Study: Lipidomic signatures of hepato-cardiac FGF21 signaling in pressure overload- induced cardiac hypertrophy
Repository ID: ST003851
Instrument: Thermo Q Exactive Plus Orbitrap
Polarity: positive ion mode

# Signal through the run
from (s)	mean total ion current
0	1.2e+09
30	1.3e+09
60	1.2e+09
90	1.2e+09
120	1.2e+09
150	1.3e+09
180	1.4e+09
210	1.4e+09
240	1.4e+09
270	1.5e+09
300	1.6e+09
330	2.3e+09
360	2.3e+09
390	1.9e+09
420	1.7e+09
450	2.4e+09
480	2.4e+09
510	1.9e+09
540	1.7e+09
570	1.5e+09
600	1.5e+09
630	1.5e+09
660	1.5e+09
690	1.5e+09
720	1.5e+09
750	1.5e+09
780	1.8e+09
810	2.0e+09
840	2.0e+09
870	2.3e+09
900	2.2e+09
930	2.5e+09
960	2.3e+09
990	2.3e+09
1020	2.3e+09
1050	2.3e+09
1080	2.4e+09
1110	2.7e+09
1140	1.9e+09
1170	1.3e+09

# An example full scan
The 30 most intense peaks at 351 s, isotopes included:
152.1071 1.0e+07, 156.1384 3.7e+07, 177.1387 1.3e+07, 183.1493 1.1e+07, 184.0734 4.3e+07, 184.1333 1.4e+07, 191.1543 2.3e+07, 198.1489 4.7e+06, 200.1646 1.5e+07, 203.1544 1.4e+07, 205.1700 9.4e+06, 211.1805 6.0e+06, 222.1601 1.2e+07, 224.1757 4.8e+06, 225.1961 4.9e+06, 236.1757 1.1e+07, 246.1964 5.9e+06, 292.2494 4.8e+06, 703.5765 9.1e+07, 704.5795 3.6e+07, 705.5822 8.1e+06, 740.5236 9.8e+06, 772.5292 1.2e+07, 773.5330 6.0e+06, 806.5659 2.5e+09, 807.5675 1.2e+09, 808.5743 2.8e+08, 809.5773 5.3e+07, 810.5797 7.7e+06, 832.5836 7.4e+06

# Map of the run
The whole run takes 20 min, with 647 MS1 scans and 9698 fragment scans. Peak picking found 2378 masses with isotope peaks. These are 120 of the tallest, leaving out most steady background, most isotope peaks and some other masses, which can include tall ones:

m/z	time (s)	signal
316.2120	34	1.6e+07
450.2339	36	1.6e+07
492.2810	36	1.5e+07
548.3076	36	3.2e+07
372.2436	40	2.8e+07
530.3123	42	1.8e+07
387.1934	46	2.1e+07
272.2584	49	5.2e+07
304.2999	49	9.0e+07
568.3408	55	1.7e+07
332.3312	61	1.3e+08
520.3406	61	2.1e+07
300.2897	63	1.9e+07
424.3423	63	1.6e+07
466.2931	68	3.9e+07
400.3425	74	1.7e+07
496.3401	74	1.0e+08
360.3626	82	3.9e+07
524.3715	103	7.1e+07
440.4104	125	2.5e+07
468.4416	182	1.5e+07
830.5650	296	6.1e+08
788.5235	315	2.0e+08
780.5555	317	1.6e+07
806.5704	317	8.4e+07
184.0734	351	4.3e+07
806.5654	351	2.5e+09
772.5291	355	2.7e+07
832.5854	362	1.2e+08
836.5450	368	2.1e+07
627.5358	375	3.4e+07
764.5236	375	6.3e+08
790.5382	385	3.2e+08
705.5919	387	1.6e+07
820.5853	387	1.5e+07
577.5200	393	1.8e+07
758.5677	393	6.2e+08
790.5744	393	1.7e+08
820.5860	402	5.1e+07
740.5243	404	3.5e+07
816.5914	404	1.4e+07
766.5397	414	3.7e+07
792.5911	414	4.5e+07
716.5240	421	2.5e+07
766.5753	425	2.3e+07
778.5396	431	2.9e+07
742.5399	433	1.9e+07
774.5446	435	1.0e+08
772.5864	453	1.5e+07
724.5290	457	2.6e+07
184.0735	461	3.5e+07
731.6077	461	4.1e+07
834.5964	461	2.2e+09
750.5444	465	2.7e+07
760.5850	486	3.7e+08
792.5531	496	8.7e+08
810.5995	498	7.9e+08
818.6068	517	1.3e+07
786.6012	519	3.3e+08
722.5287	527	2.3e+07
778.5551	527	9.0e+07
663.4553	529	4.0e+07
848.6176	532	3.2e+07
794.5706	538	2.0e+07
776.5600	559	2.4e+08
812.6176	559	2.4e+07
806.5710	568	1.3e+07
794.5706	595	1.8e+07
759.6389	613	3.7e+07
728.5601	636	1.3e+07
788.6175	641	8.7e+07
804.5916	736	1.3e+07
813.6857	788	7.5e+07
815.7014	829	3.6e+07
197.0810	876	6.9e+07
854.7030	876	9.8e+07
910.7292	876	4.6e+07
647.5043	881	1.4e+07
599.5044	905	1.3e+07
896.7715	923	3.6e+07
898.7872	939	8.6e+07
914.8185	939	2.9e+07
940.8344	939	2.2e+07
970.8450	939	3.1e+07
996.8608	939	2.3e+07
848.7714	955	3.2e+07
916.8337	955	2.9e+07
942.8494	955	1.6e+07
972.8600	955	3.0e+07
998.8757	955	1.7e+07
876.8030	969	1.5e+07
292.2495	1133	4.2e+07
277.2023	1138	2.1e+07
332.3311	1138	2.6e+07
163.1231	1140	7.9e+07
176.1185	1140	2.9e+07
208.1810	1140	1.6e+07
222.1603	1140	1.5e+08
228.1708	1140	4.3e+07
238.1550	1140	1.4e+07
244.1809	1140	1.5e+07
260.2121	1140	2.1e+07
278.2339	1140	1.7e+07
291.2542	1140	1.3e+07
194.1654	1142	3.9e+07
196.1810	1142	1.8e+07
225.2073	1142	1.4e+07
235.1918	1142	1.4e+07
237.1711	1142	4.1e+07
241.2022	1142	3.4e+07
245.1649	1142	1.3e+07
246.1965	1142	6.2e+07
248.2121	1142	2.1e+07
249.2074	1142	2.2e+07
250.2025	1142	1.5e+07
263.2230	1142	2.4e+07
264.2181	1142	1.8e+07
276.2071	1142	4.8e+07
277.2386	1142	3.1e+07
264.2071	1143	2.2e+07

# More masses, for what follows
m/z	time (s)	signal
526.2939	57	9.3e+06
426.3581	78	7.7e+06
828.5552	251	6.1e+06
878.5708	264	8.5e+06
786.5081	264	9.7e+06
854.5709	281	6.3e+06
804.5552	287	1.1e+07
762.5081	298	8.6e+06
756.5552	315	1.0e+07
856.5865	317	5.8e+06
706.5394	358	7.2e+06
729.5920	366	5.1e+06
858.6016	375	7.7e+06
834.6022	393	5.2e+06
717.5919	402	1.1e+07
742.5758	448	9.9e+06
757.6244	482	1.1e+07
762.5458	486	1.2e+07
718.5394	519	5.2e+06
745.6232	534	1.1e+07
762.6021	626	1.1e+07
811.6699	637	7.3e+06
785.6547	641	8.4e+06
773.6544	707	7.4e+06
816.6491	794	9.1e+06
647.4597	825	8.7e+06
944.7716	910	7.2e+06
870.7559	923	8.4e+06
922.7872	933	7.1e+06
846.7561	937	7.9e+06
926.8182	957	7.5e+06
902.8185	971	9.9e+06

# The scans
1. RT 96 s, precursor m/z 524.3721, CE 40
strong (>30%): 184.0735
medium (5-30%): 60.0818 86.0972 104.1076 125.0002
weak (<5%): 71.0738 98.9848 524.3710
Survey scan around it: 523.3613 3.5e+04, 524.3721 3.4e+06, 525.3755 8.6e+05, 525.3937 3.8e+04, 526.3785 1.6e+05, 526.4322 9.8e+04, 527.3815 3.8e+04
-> [M+H]+ of LPC 18:0, C26H54NO7P (rule-based lipid annotation).
Assigned peaks: m/z 524.3710 C26H55NO7P+ (precursor); m/z 184.0735 C5H15NO4P+; m/z 125.0002 C2H6O4P+; m/z 104.1076 C5H14NO+; m/z 86.0972 C5H12N+; m/z 60.0818 C3H10N+

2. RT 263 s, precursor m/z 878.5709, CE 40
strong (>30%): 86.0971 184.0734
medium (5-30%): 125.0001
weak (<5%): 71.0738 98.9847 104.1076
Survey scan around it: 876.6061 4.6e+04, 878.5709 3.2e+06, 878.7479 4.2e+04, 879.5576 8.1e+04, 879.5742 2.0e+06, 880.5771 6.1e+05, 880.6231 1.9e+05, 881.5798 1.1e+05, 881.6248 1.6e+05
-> [M+H]+ of PC 44:12, C52H80NO8P (rule-based lipid annotation).
Assigned peaks: m/z 184.0734 C5H15NO4P+; m/z 125.0001 C2H6O4P+; m/z 98.9847 H4O4P+; m/z 86.0971 C5H12N+

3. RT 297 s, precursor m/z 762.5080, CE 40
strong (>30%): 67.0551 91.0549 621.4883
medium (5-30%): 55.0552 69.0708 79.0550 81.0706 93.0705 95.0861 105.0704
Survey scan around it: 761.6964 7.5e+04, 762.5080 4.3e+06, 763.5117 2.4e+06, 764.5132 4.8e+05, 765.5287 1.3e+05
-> Lipid: PE 38:7 (C43H72NO8P, [M+H]+).
Assigned peaks: m/z 105.0704 C8H9+; m/z 95.0861 C7H11+; m/z 93.0705 C7H9+; m/z 91.0549 C7H7+; m/z 81.0706 C6H9+; m/z 79.0550 C6H7+; m/z 69.0708 C5H9+; m/z 67.0551 C5H7+; m/z 55.0552 C4H7+

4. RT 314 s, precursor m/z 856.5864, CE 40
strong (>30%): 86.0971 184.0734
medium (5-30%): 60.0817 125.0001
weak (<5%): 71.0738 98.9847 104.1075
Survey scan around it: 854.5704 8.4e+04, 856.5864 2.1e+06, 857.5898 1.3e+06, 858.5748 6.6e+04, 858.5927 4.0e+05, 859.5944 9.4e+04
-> phosphatidylcholine; PC 42:9; C50H82NO8P; [M+H]+.
Assigned peaks: m/z 184.0734 C5H15NO4P+; m/z 125.0001 C2H6O4P+; m/z 98.9847 H4O4P+; m/z 86.0971 C5H12N+; m/z 60.0817 C3H10N+

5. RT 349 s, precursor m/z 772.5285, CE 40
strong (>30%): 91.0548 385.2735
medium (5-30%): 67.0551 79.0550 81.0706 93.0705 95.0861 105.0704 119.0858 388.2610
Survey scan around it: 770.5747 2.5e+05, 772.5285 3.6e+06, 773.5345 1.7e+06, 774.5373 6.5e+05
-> Level 3: C45H74NO7P | [M+H]+ | PE O-40:9 or isomer. Class: ether phosphatidylethanolamine.
Assigned peaks: m/z 385.2735 C18H42O6P+; m/z 119.0858 C9H11+; m/z 105.0704 C8H9+; m/z 95.0861 C7H11+; m/z 93.0705 C7H9+; m/z 91.0548 C7H7+; m/z 81.0706 C6H9+; m/z 79.0550 C6H7+

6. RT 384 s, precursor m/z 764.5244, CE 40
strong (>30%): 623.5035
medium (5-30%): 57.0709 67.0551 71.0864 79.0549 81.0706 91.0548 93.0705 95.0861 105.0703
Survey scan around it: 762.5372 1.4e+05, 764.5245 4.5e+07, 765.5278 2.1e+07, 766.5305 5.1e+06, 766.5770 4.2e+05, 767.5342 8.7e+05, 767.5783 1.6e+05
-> phosphatidylethanolamine; PE 38:6; C43H74NO8P; [M+H]+.
Assigned peaks: m/z 105.0703 C8H9+; m/z 95.0861 C7H11+; m/z 93.0705 C7H9+; m/z 91.0548 C7H7+; m/z 81.0706 C6H9+; m/z 79.0549 C6H7+; m/z 71.0864 C5H11+; m/z 67.0551 C5H7+; m/z 57.0709 C4H9+

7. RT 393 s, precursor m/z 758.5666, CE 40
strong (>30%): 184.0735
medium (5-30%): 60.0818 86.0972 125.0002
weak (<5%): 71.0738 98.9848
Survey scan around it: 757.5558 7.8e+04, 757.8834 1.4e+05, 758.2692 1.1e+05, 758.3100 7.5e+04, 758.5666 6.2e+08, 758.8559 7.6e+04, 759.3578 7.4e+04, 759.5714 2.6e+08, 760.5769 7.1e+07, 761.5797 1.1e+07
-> Lipid PC 34:2 (C42H80NO8P, [M+H]+); chains and positions are not fixed.
Assigned peaks: m/z 184.0735 C5H15NO4P+; m/z 125.0002 C2H6O4P+; m/z 86.0972 C5H12N+; m/z 60.0818 C3H10N+

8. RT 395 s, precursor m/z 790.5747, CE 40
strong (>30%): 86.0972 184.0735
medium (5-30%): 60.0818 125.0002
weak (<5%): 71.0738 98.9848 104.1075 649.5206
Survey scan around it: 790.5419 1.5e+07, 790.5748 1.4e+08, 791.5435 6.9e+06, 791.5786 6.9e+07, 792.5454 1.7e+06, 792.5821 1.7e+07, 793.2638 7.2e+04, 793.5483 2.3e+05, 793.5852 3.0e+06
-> [M+H]+ of PC O-38:7, C46H80NO7P (rule-based lipid annotation).
Assigned peaks: m/z 184.0735 C5H15NO4P+; m/z 125.0002 C2H6O4P+; m/z 98.9848 H4O4P+; m/z 86.0972 C5H12N+; m/z 60.0818 C3H10N+

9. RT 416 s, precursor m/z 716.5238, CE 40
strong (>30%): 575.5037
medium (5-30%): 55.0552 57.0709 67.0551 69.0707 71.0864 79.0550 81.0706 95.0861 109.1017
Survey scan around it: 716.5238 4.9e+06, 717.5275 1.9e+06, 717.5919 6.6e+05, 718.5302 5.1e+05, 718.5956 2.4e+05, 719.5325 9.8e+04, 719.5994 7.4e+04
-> PE 34:2, C39H74NO8P, [M+H]+; phosphatidylethanolamine by its class-specific fragments.
Assigned peaks: m/z 109.1017 C8H13+; m/z 95.0861 C7H11+; m/z 81.0706 C6H9+; m/z 79.0550 C6H7+; m/z 71.0864 C5H11+; m/z 69.0707 C5H9+; m/z 67.0551 C5H7+; m/z 57.0709 C4H9+; m/z 55.0552 C4H7+

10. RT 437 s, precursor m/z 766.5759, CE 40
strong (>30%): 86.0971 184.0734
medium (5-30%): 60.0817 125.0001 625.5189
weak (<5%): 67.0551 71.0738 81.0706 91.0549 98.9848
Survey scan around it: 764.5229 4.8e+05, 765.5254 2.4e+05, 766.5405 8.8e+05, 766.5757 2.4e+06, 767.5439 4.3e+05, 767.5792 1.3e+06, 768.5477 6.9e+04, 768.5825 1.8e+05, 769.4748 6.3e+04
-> Level 3: PC O-36:5 | C44H80NO7P | [M+H]+.
Assigned peaks: m/z 625.5189 C34H74O7P+ loss of C10H7N; m/z 184.0734 C5H15NO4P+; m/z 125.0001 C2H6O4P+; m/z 98.9848 H4O4P+; m/z 86.0971 C5H12N+; m/z 60.0817 C3H10N+

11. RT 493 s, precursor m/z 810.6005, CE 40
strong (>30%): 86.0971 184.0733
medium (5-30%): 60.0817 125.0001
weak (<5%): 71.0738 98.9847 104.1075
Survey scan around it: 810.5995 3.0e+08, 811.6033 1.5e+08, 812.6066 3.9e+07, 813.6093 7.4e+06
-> Level 3: PC 38:4 | C46H84NO8P | [M+H]+.
Assigned peaks: m/z 125.0001 C2H6O4P+; m/z 98.9847 H4O4P+; m/z 86.0971 C5H12N+; m/z 60.0817 C3H10N+

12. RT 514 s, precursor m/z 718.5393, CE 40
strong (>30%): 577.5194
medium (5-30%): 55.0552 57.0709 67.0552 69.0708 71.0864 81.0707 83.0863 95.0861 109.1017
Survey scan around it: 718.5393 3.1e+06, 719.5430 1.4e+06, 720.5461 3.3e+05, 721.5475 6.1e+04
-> Fragments are those of a phosphatidylethanolamine. Mass fits PE 34:1, C39H76NO8P, as [M+H]+.
Assigned peaks: m/z 109.1017 C8H13+; m/z 95.0861 C7H11+; m/z 83.0863 C6H11+; m/z 81.0707 C6H9+; m/z 71.0864 C5H11+; m/z 69.0708 C5H9+; m/z 67.0552 C5H7+; m/z 57.0709 C4H9+; m/z 55.0552 C4H7+

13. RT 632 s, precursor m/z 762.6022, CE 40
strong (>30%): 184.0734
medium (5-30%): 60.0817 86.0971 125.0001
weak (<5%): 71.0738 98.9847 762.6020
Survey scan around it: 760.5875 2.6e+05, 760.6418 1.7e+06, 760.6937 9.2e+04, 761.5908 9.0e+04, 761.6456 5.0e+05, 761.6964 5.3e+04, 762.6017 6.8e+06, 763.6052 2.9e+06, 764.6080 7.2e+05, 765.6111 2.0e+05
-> phosphatidylcholine; PC 34:0; C42H84NO8P; [M+H]+. Sum composition; the individual chains are not resolved.
Assigned peaks: m/z 762.6020 C42H85NO8P+ (precursor); m/z 184.0734 C5H15NO4P+; m/z 125.0001 C2H6O4P+; m/z 86.0971 C5H12N+; m/z 60.0817 C3H10N+

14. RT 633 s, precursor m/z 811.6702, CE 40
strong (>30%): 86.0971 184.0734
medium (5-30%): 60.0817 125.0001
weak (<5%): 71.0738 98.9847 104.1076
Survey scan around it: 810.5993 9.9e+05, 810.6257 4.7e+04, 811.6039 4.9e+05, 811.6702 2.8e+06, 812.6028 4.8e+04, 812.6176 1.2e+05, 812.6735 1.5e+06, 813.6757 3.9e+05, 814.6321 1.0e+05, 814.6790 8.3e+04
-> Lipid: SM 42:3;O2 (C47H91N2O6P, [M+H]+).
Assigned peaks: m/z 184.0734 C5H15NO4P+; m/z 125.0001 C2H6O4P+; m/z 98.9847 H4O4P+; m/z 86.0971 C5H12N+; m/z 60.0817 C3H10N+

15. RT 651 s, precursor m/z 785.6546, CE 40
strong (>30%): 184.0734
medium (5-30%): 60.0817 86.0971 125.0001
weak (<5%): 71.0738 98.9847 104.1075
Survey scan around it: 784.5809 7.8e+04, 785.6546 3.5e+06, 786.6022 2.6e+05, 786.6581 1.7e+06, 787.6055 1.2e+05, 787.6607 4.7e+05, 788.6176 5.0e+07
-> [M+H]+ of SM 40:2;O2, C45H89N2O6P (rule-based lipid annotation).
Assigned peaks: m/z 184.0734 C5H15NO4P+; m/z 125.0001 C2H6O4P+; m/z 86.0971 C5H12N+; m/z 60.0817 C3H10N+

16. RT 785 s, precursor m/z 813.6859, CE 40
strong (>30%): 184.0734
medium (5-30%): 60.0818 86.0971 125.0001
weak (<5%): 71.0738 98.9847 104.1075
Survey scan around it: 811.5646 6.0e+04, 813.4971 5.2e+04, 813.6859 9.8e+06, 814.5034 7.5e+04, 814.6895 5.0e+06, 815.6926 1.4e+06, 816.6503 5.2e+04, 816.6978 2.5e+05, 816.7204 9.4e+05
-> [M+H]+ of SM 42:2;O2, C47H93N2O6P (rule-based lipid annotation).
Assigned peaks: m/z 184.0734 C5H15NO4P+; m/z 125.0001 C2H6O4P+; m/z 86.0971 C5H12N+; m/z 60.0818 C3H10N+

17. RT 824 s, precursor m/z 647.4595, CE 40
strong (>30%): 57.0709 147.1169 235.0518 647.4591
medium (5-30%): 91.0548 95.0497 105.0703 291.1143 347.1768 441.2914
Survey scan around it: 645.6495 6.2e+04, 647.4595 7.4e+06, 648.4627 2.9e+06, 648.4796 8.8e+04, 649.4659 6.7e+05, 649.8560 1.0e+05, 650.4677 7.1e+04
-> [M+H]+ of C42H63O3P; best candidate, uncertain: Irgafos 168, CC(C)(C)c1ccc(OP(Oc2ccc(C(C)(C)C)cc2C(C)(C)C)Oc2ccc(C(C)(C)C)cc2C(C)(C)C)c(C(C)(C)C)c1. Likely class: Benzene and substituted derivatives.
Assigned peaks: m/z 647.4591 C42H64O3P+ (precursor); m/z 147.1169 C11H15+; m/z 105.0703 C8H9+; m/z 91.0548 C7H7+; m/z 57.0709 C4H9+
Possible structures for C42H63O3P [M+H]+ (probability): Irgafos 168, CC(C)(C)c1ccc(OP(Oc2ccc(C(C)(C)C)cc2C(C)(C)C)Oc2ccc(C(C)(C)C)cc2C(C)(C)C)c(C(C)(C)C)c1 51%; tris(3,5-ditert-butylphenyl) phosphite, CC(C)(C)c1cc(OP(Oc2cc(C(C)(C)C)cc(C(C)(C)C)c2)Oc2cc(C(C)(C)C)cc(C(C)(C)C)c2)cc(C(C)(C)C)c1 7%; something else 42%

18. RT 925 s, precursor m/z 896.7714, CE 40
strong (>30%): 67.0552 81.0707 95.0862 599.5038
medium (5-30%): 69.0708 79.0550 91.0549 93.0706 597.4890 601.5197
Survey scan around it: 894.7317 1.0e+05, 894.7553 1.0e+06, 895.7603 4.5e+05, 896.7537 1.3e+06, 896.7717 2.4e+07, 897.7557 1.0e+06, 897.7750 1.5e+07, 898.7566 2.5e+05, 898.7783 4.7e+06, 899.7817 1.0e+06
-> triacylglycerol; TG 54:6; C57H98O6; [M+NH4]+.
Assigned peaks: m/z 597.4890 C39H65O4+; m/z 95.0862 C7H11+; m/z 93.0706 C7H9+; m/z 91.0549 C7H7+; m/z 81.0707 C6H9+; m/z 79.0550 C6H7+; m/z 69.0708 C5H9+; m/z 67.0552 C5H7+

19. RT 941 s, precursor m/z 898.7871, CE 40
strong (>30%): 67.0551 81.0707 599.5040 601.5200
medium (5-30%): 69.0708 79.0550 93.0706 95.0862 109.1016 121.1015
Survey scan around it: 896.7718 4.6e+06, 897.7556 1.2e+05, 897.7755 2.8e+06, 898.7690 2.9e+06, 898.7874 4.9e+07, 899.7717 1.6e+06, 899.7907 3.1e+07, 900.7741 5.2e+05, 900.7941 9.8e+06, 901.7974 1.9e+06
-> Level 3: TG 54:5 | C57H100O6 | [M+NH4]+.
Assigned peaks: m/z 121.1015 C9H13+; m/z 109.1016 C8H13+; m/z 95.0862 C7H11+; m/z 93.0706 C7H9+; m/z 81.0707 C6H9+; m/z 79.0550 C6H7+; m/z 69.0708 C5H9+; m/z 67.0551 C5H7+

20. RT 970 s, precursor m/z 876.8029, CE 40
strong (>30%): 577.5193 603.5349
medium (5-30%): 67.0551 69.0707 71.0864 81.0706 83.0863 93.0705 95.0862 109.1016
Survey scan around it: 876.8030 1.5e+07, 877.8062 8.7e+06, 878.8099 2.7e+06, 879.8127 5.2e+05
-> Level 3: TG 52:2 | C55H102O6 | [M+NH4]+.
Assigned peaks: m/z 109.1016 C8H13+; m/z 95.0862 C7H11+; m/z 93.0705 C7H9+; m/z 83.0863 C6H11+; m/z 81.0706 C6H9+; m/z 71.0864 C5H11+; m/z 69.0707 C5H9+; m/z 67.0551 C5H7+

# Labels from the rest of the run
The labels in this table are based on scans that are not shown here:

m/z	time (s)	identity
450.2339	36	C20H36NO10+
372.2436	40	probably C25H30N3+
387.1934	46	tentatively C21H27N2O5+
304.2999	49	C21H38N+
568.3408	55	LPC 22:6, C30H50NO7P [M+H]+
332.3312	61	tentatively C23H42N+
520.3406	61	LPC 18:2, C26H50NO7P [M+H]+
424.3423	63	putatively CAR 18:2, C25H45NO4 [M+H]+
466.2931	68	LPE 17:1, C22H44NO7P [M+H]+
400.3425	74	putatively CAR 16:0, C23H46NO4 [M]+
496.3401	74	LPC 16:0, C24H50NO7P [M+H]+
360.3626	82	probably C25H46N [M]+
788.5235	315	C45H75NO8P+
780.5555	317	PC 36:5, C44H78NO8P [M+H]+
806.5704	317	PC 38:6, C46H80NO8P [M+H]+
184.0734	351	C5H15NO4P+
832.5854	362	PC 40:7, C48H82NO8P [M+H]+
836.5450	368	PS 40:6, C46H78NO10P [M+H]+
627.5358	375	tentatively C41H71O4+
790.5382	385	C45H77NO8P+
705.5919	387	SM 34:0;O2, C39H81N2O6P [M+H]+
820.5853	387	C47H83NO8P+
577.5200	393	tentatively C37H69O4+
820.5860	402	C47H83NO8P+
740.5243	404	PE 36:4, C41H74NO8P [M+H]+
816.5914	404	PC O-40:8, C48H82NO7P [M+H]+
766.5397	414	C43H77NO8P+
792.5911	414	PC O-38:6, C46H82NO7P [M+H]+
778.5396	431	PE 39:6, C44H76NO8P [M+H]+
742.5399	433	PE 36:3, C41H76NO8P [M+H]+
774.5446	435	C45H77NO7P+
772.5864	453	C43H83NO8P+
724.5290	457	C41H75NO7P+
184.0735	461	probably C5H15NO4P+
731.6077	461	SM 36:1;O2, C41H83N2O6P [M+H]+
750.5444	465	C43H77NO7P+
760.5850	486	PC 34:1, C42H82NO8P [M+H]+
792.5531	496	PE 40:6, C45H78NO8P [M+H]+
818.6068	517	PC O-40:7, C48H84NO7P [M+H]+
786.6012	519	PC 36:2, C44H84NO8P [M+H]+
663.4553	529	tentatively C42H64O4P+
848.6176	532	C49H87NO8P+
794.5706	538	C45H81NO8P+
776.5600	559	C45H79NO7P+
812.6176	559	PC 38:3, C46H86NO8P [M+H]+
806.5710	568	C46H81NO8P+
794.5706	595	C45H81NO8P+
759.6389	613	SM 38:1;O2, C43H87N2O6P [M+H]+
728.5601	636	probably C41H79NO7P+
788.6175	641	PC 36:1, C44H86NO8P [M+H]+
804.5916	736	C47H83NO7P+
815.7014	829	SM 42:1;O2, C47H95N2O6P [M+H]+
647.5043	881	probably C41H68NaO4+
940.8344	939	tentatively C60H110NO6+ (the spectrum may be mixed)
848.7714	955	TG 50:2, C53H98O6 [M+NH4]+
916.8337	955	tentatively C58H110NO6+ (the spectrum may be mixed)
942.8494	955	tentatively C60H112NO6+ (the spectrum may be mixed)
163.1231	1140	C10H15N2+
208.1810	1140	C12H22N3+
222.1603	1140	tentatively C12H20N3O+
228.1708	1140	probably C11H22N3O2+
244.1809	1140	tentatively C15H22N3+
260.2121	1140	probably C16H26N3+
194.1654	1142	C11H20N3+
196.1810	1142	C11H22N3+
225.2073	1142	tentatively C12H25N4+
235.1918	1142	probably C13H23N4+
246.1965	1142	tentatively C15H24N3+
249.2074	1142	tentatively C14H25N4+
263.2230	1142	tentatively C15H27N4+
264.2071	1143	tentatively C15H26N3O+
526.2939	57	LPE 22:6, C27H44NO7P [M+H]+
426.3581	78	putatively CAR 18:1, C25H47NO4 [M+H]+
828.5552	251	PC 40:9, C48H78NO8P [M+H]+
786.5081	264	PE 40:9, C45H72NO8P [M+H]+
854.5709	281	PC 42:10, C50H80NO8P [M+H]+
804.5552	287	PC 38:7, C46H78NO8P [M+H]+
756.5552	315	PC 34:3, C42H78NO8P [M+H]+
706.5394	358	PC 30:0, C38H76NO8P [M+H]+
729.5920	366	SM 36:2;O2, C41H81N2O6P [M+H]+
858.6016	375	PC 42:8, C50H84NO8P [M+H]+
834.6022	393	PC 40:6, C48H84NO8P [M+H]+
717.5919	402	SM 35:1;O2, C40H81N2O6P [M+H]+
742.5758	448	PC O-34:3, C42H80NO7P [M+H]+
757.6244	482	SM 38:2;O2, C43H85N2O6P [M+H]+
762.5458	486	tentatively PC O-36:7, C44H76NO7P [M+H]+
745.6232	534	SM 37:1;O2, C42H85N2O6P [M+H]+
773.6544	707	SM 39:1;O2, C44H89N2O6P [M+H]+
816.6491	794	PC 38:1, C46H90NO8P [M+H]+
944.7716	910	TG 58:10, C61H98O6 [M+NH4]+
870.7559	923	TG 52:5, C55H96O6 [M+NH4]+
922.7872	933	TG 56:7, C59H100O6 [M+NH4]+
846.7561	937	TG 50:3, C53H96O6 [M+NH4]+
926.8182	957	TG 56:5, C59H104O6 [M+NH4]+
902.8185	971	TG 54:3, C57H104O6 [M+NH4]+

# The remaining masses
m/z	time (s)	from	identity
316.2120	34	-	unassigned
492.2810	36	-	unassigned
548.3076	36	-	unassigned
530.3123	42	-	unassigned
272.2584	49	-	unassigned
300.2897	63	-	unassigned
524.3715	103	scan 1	LPC 18:0, C26H54NO7P [M+H]+
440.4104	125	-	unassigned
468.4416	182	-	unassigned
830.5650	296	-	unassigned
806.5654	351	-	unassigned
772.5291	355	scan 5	tentatively PE O-40:9 or an isomer, C45H74NO7P [M+H]+
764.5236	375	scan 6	PE 38:6, C43H74NO8P [M+H]+
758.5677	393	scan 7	PC 34:2, C42H80NO8P [M+H]+
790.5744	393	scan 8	PC O-38:7, C46H80NO7P [M+H]+
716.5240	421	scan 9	PE 34:2, C39H74NO8P [M+H]+
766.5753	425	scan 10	PC O-36:5, C44H80NO7P [M+H]+
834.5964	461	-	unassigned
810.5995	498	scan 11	PC 38:4, C46H84NO8P [M+H]+
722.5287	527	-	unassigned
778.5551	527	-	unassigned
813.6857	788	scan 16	SM 42:2;O2, C47H93N2O6P [M+H]+
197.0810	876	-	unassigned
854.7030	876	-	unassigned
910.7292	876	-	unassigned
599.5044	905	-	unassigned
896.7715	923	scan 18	TG 54:6, C57H98O6 [M+NH4]+
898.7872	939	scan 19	TG 54:5, C57H100O6 [M+NH4]+
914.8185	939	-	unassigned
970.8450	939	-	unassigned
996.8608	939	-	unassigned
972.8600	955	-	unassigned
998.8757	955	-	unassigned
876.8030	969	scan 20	TG 52:2, C55H102O6 [M+NH4]+
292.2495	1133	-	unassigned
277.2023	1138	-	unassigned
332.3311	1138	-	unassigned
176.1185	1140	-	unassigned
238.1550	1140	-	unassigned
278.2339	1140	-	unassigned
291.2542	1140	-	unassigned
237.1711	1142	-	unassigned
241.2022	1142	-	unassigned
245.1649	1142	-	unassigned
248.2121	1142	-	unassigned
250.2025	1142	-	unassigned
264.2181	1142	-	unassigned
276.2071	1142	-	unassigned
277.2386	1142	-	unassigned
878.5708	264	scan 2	PC 44:12, C52H80NO8P [M+H]+
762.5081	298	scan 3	PE 38:7, C43H72NO8P [M+H]+
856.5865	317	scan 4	PC 42:9, C50H82NO8P [M+H]+
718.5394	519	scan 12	PE 34:1, C39H76NO8P [M+H]+
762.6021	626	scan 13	PC 34:0, C42H84NO8P [M+H]+
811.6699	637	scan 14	SM 42:3;O2, C47H91N2O6P [M+H]+
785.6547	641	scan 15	SM 40:2;O2, C45H89N2O6P [M+H]+
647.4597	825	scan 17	tentatively Irgafos 168, C42H63O3P [M+H]+, usually a lab contaminant

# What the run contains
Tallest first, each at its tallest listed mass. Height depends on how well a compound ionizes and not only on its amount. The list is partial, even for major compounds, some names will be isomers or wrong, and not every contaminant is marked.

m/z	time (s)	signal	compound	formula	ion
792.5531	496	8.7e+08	PE 40:6	C45H78NO8P	[M+H]+
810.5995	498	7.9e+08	PC 38:4	C46H84NO8P	[M+H]+
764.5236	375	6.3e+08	PE 38:6	C43H74NO8P	[M+H]+
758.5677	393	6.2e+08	PC 34:2	C42H80NO8P	[M+H]+
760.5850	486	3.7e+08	PC 34:1	C42H82NO8P	[M+H]+
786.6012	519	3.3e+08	PC 36:2	C44H84NO8P	[M+H]+
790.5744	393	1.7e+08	PC O-38:7	C46H80NO7P	[M+H]+
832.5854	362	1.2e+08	PC 40:7	C48H82NO8P	[M+H]+
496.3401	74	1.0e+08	LPC 16:0	C24H50NO7P	[M+H]+
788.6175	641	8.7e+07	PC 36:1	C44H86NO8P	[M+H]+
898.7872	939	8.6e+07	TG 54:5	C57H100O6	[M+NH4]+
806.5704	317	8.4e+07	PC 38:6	C46H80NO8P	[M+H]+
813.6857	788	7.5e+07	SM 42:2;O2	C47H93N2O6P	[M+H]+
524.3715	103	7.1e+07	LPC 18:0	C26H54NO7P	[M+H]+
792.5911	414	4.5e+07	PC O-38:6	C46H82NO7P	[M+H]+
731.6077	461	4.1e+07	SM 36:1;O2	C41H83N2O6P	[M+H]+
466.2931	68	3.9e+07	LPE 17:1	C22H44NO7P	[M+H]+
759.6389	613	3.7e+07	SM 38:1;O2	C43H87N2O6P	[M+H]+
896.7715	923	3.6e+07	TG 54:6	C57H98O6	[M+NH4]+
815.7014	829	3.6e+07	SM 42:1;O2	C47H95N2O6P	[M+H]+
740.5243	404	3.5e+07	PE 36:4	C41H74NO8P	[M+H]+
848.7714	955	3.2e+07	TG 50:2	C53H98O6	[M+NH4]+
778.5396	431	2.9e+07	PE 39:6	C44H76NO8P	[M+H]+
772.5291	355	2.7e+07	tentatively PE O-40:9 or an isomer	C45H74NO7P	[M+H]+
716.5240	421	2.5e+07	PE 34:2	C39H74NO8P	[M+H]+
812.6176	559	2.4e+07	PC 38:3	C46H86NO8P	[M+H]+
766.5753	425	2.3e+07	PC O-36:5	C44H80NO7P	[M+H]+
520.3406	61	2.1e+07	LPC 18:2	C26H50NO7P	[M+H]+
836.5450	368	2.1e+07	PS 40:6	C46H78NO10P	[M+H]+
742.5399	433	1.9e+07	PE 36:3	C41H76NO8P	[M+H]+
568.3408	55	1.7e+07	LPC 22:6	C30H50NO7P	[M+H]+
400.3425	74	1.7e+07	putatively CAR 16:0	C23H46NO4	[M]+
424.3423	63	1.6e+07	putatively CAR 18:2	C25H45NO4	[M+H]+
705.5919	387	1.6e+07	SM 34:0;O2	C39H81N2O6P	[M+H]+
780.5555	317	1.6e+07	PC 36:5	C44H78NO8P	[M+H]+
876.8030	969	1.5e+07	TG 52:2	C55H102O6	[M+NH4]+
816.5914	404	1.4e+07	PC O-40:8	C48H82NO7P	[M+H]+
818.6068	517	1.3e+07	PC O-40:7	C48H84NO7P	[M+H]+
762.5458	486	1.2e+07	tentatively PC O-36:7	C44H76NO7P	[M+H]+
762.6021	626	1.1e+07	PC 34:0	C42H84NO8P	[M+H]+
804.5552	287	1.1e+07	PC 38:7	C46H78NO8P	[M+H]+
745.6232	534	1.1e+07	SM 37:1;O2	C42H85N2O6P	[M+H]+
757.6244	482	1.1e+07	SM 38:2;O2	C43H85N2O6P	[M+H]+
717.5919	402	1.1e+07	SM 35:1;O2	C40H81N2O6P	[M+H]+
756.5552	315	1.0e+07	PC 34:3	C42H78NO8P	[M+H]+
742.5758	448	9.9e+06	PC O-34:3	C42H80NO7P	[M+H]+
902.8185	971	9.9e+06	TG 54:3	C57H104O6	[M+NH4]+
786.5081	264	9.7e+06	PE 40:9	C45H72NO8P	[M+H]+
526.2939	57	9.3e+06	LPE 22:6	C27H44NO7P	[M+H]+
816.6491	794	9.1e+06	PC 38:1	C46H90NO8P	[M+H]+
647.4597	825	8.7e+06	tentatively Irgafos 168, usually a lab contaminant	C42H63O3P	[M+H]+
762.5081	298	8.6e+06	PE 38:7	C43H72NO8P	[M+H]+
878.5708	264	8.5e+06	PC 44:12	C52H80NO8P	[M+H]+
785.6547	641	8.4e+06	SM 40:2;O2	C45H89N2O6P	[M+H]+
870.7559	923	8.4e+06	TG 52:5	C55H96O6	[M+NH4]+
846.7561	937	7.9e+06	TG 50:3	C53H96O6	[M+NH4]+
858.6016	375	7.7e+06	PC 42:8	C50H84NO8P	[M+H]+
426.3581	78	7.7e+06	putatively CAR 18:1	C25H47NO4	[M+H]+
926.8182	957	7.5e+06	TG 56:5	C59H104O6	[M+NH4]+
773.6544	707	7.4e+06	SM 39:1;O2	C44H89N2O6P	[M+H]+
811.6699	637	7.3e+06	SM 42:3;O2	C47H91N2O6P	[M+H]+
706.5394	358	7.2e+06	PC 30:0	C38H76NO8P	[M+H]+
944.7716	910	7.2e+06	TG 58:10	C61H98O6	[M+NH4]+
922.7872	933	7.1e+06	TG 56:7	C59H100O6	[M+NH4]+
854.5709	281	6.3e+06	PC 42:10	C50H80NO8P	[M+H]+
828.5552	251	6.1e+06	PC 40:9	C48H78NO8P	[M+H]+
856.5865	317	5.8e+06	PC 42:9	C50H82NO8P	[M+H]+
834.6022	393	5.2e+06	PC 40:6	C48H84NO8P	[M+H]+
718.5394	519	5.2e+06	PE 34:1	C39H76NO8P	[M+H]+
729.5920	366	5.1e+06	SM 36:2;O2	C41H81N2O6P	[M+H]+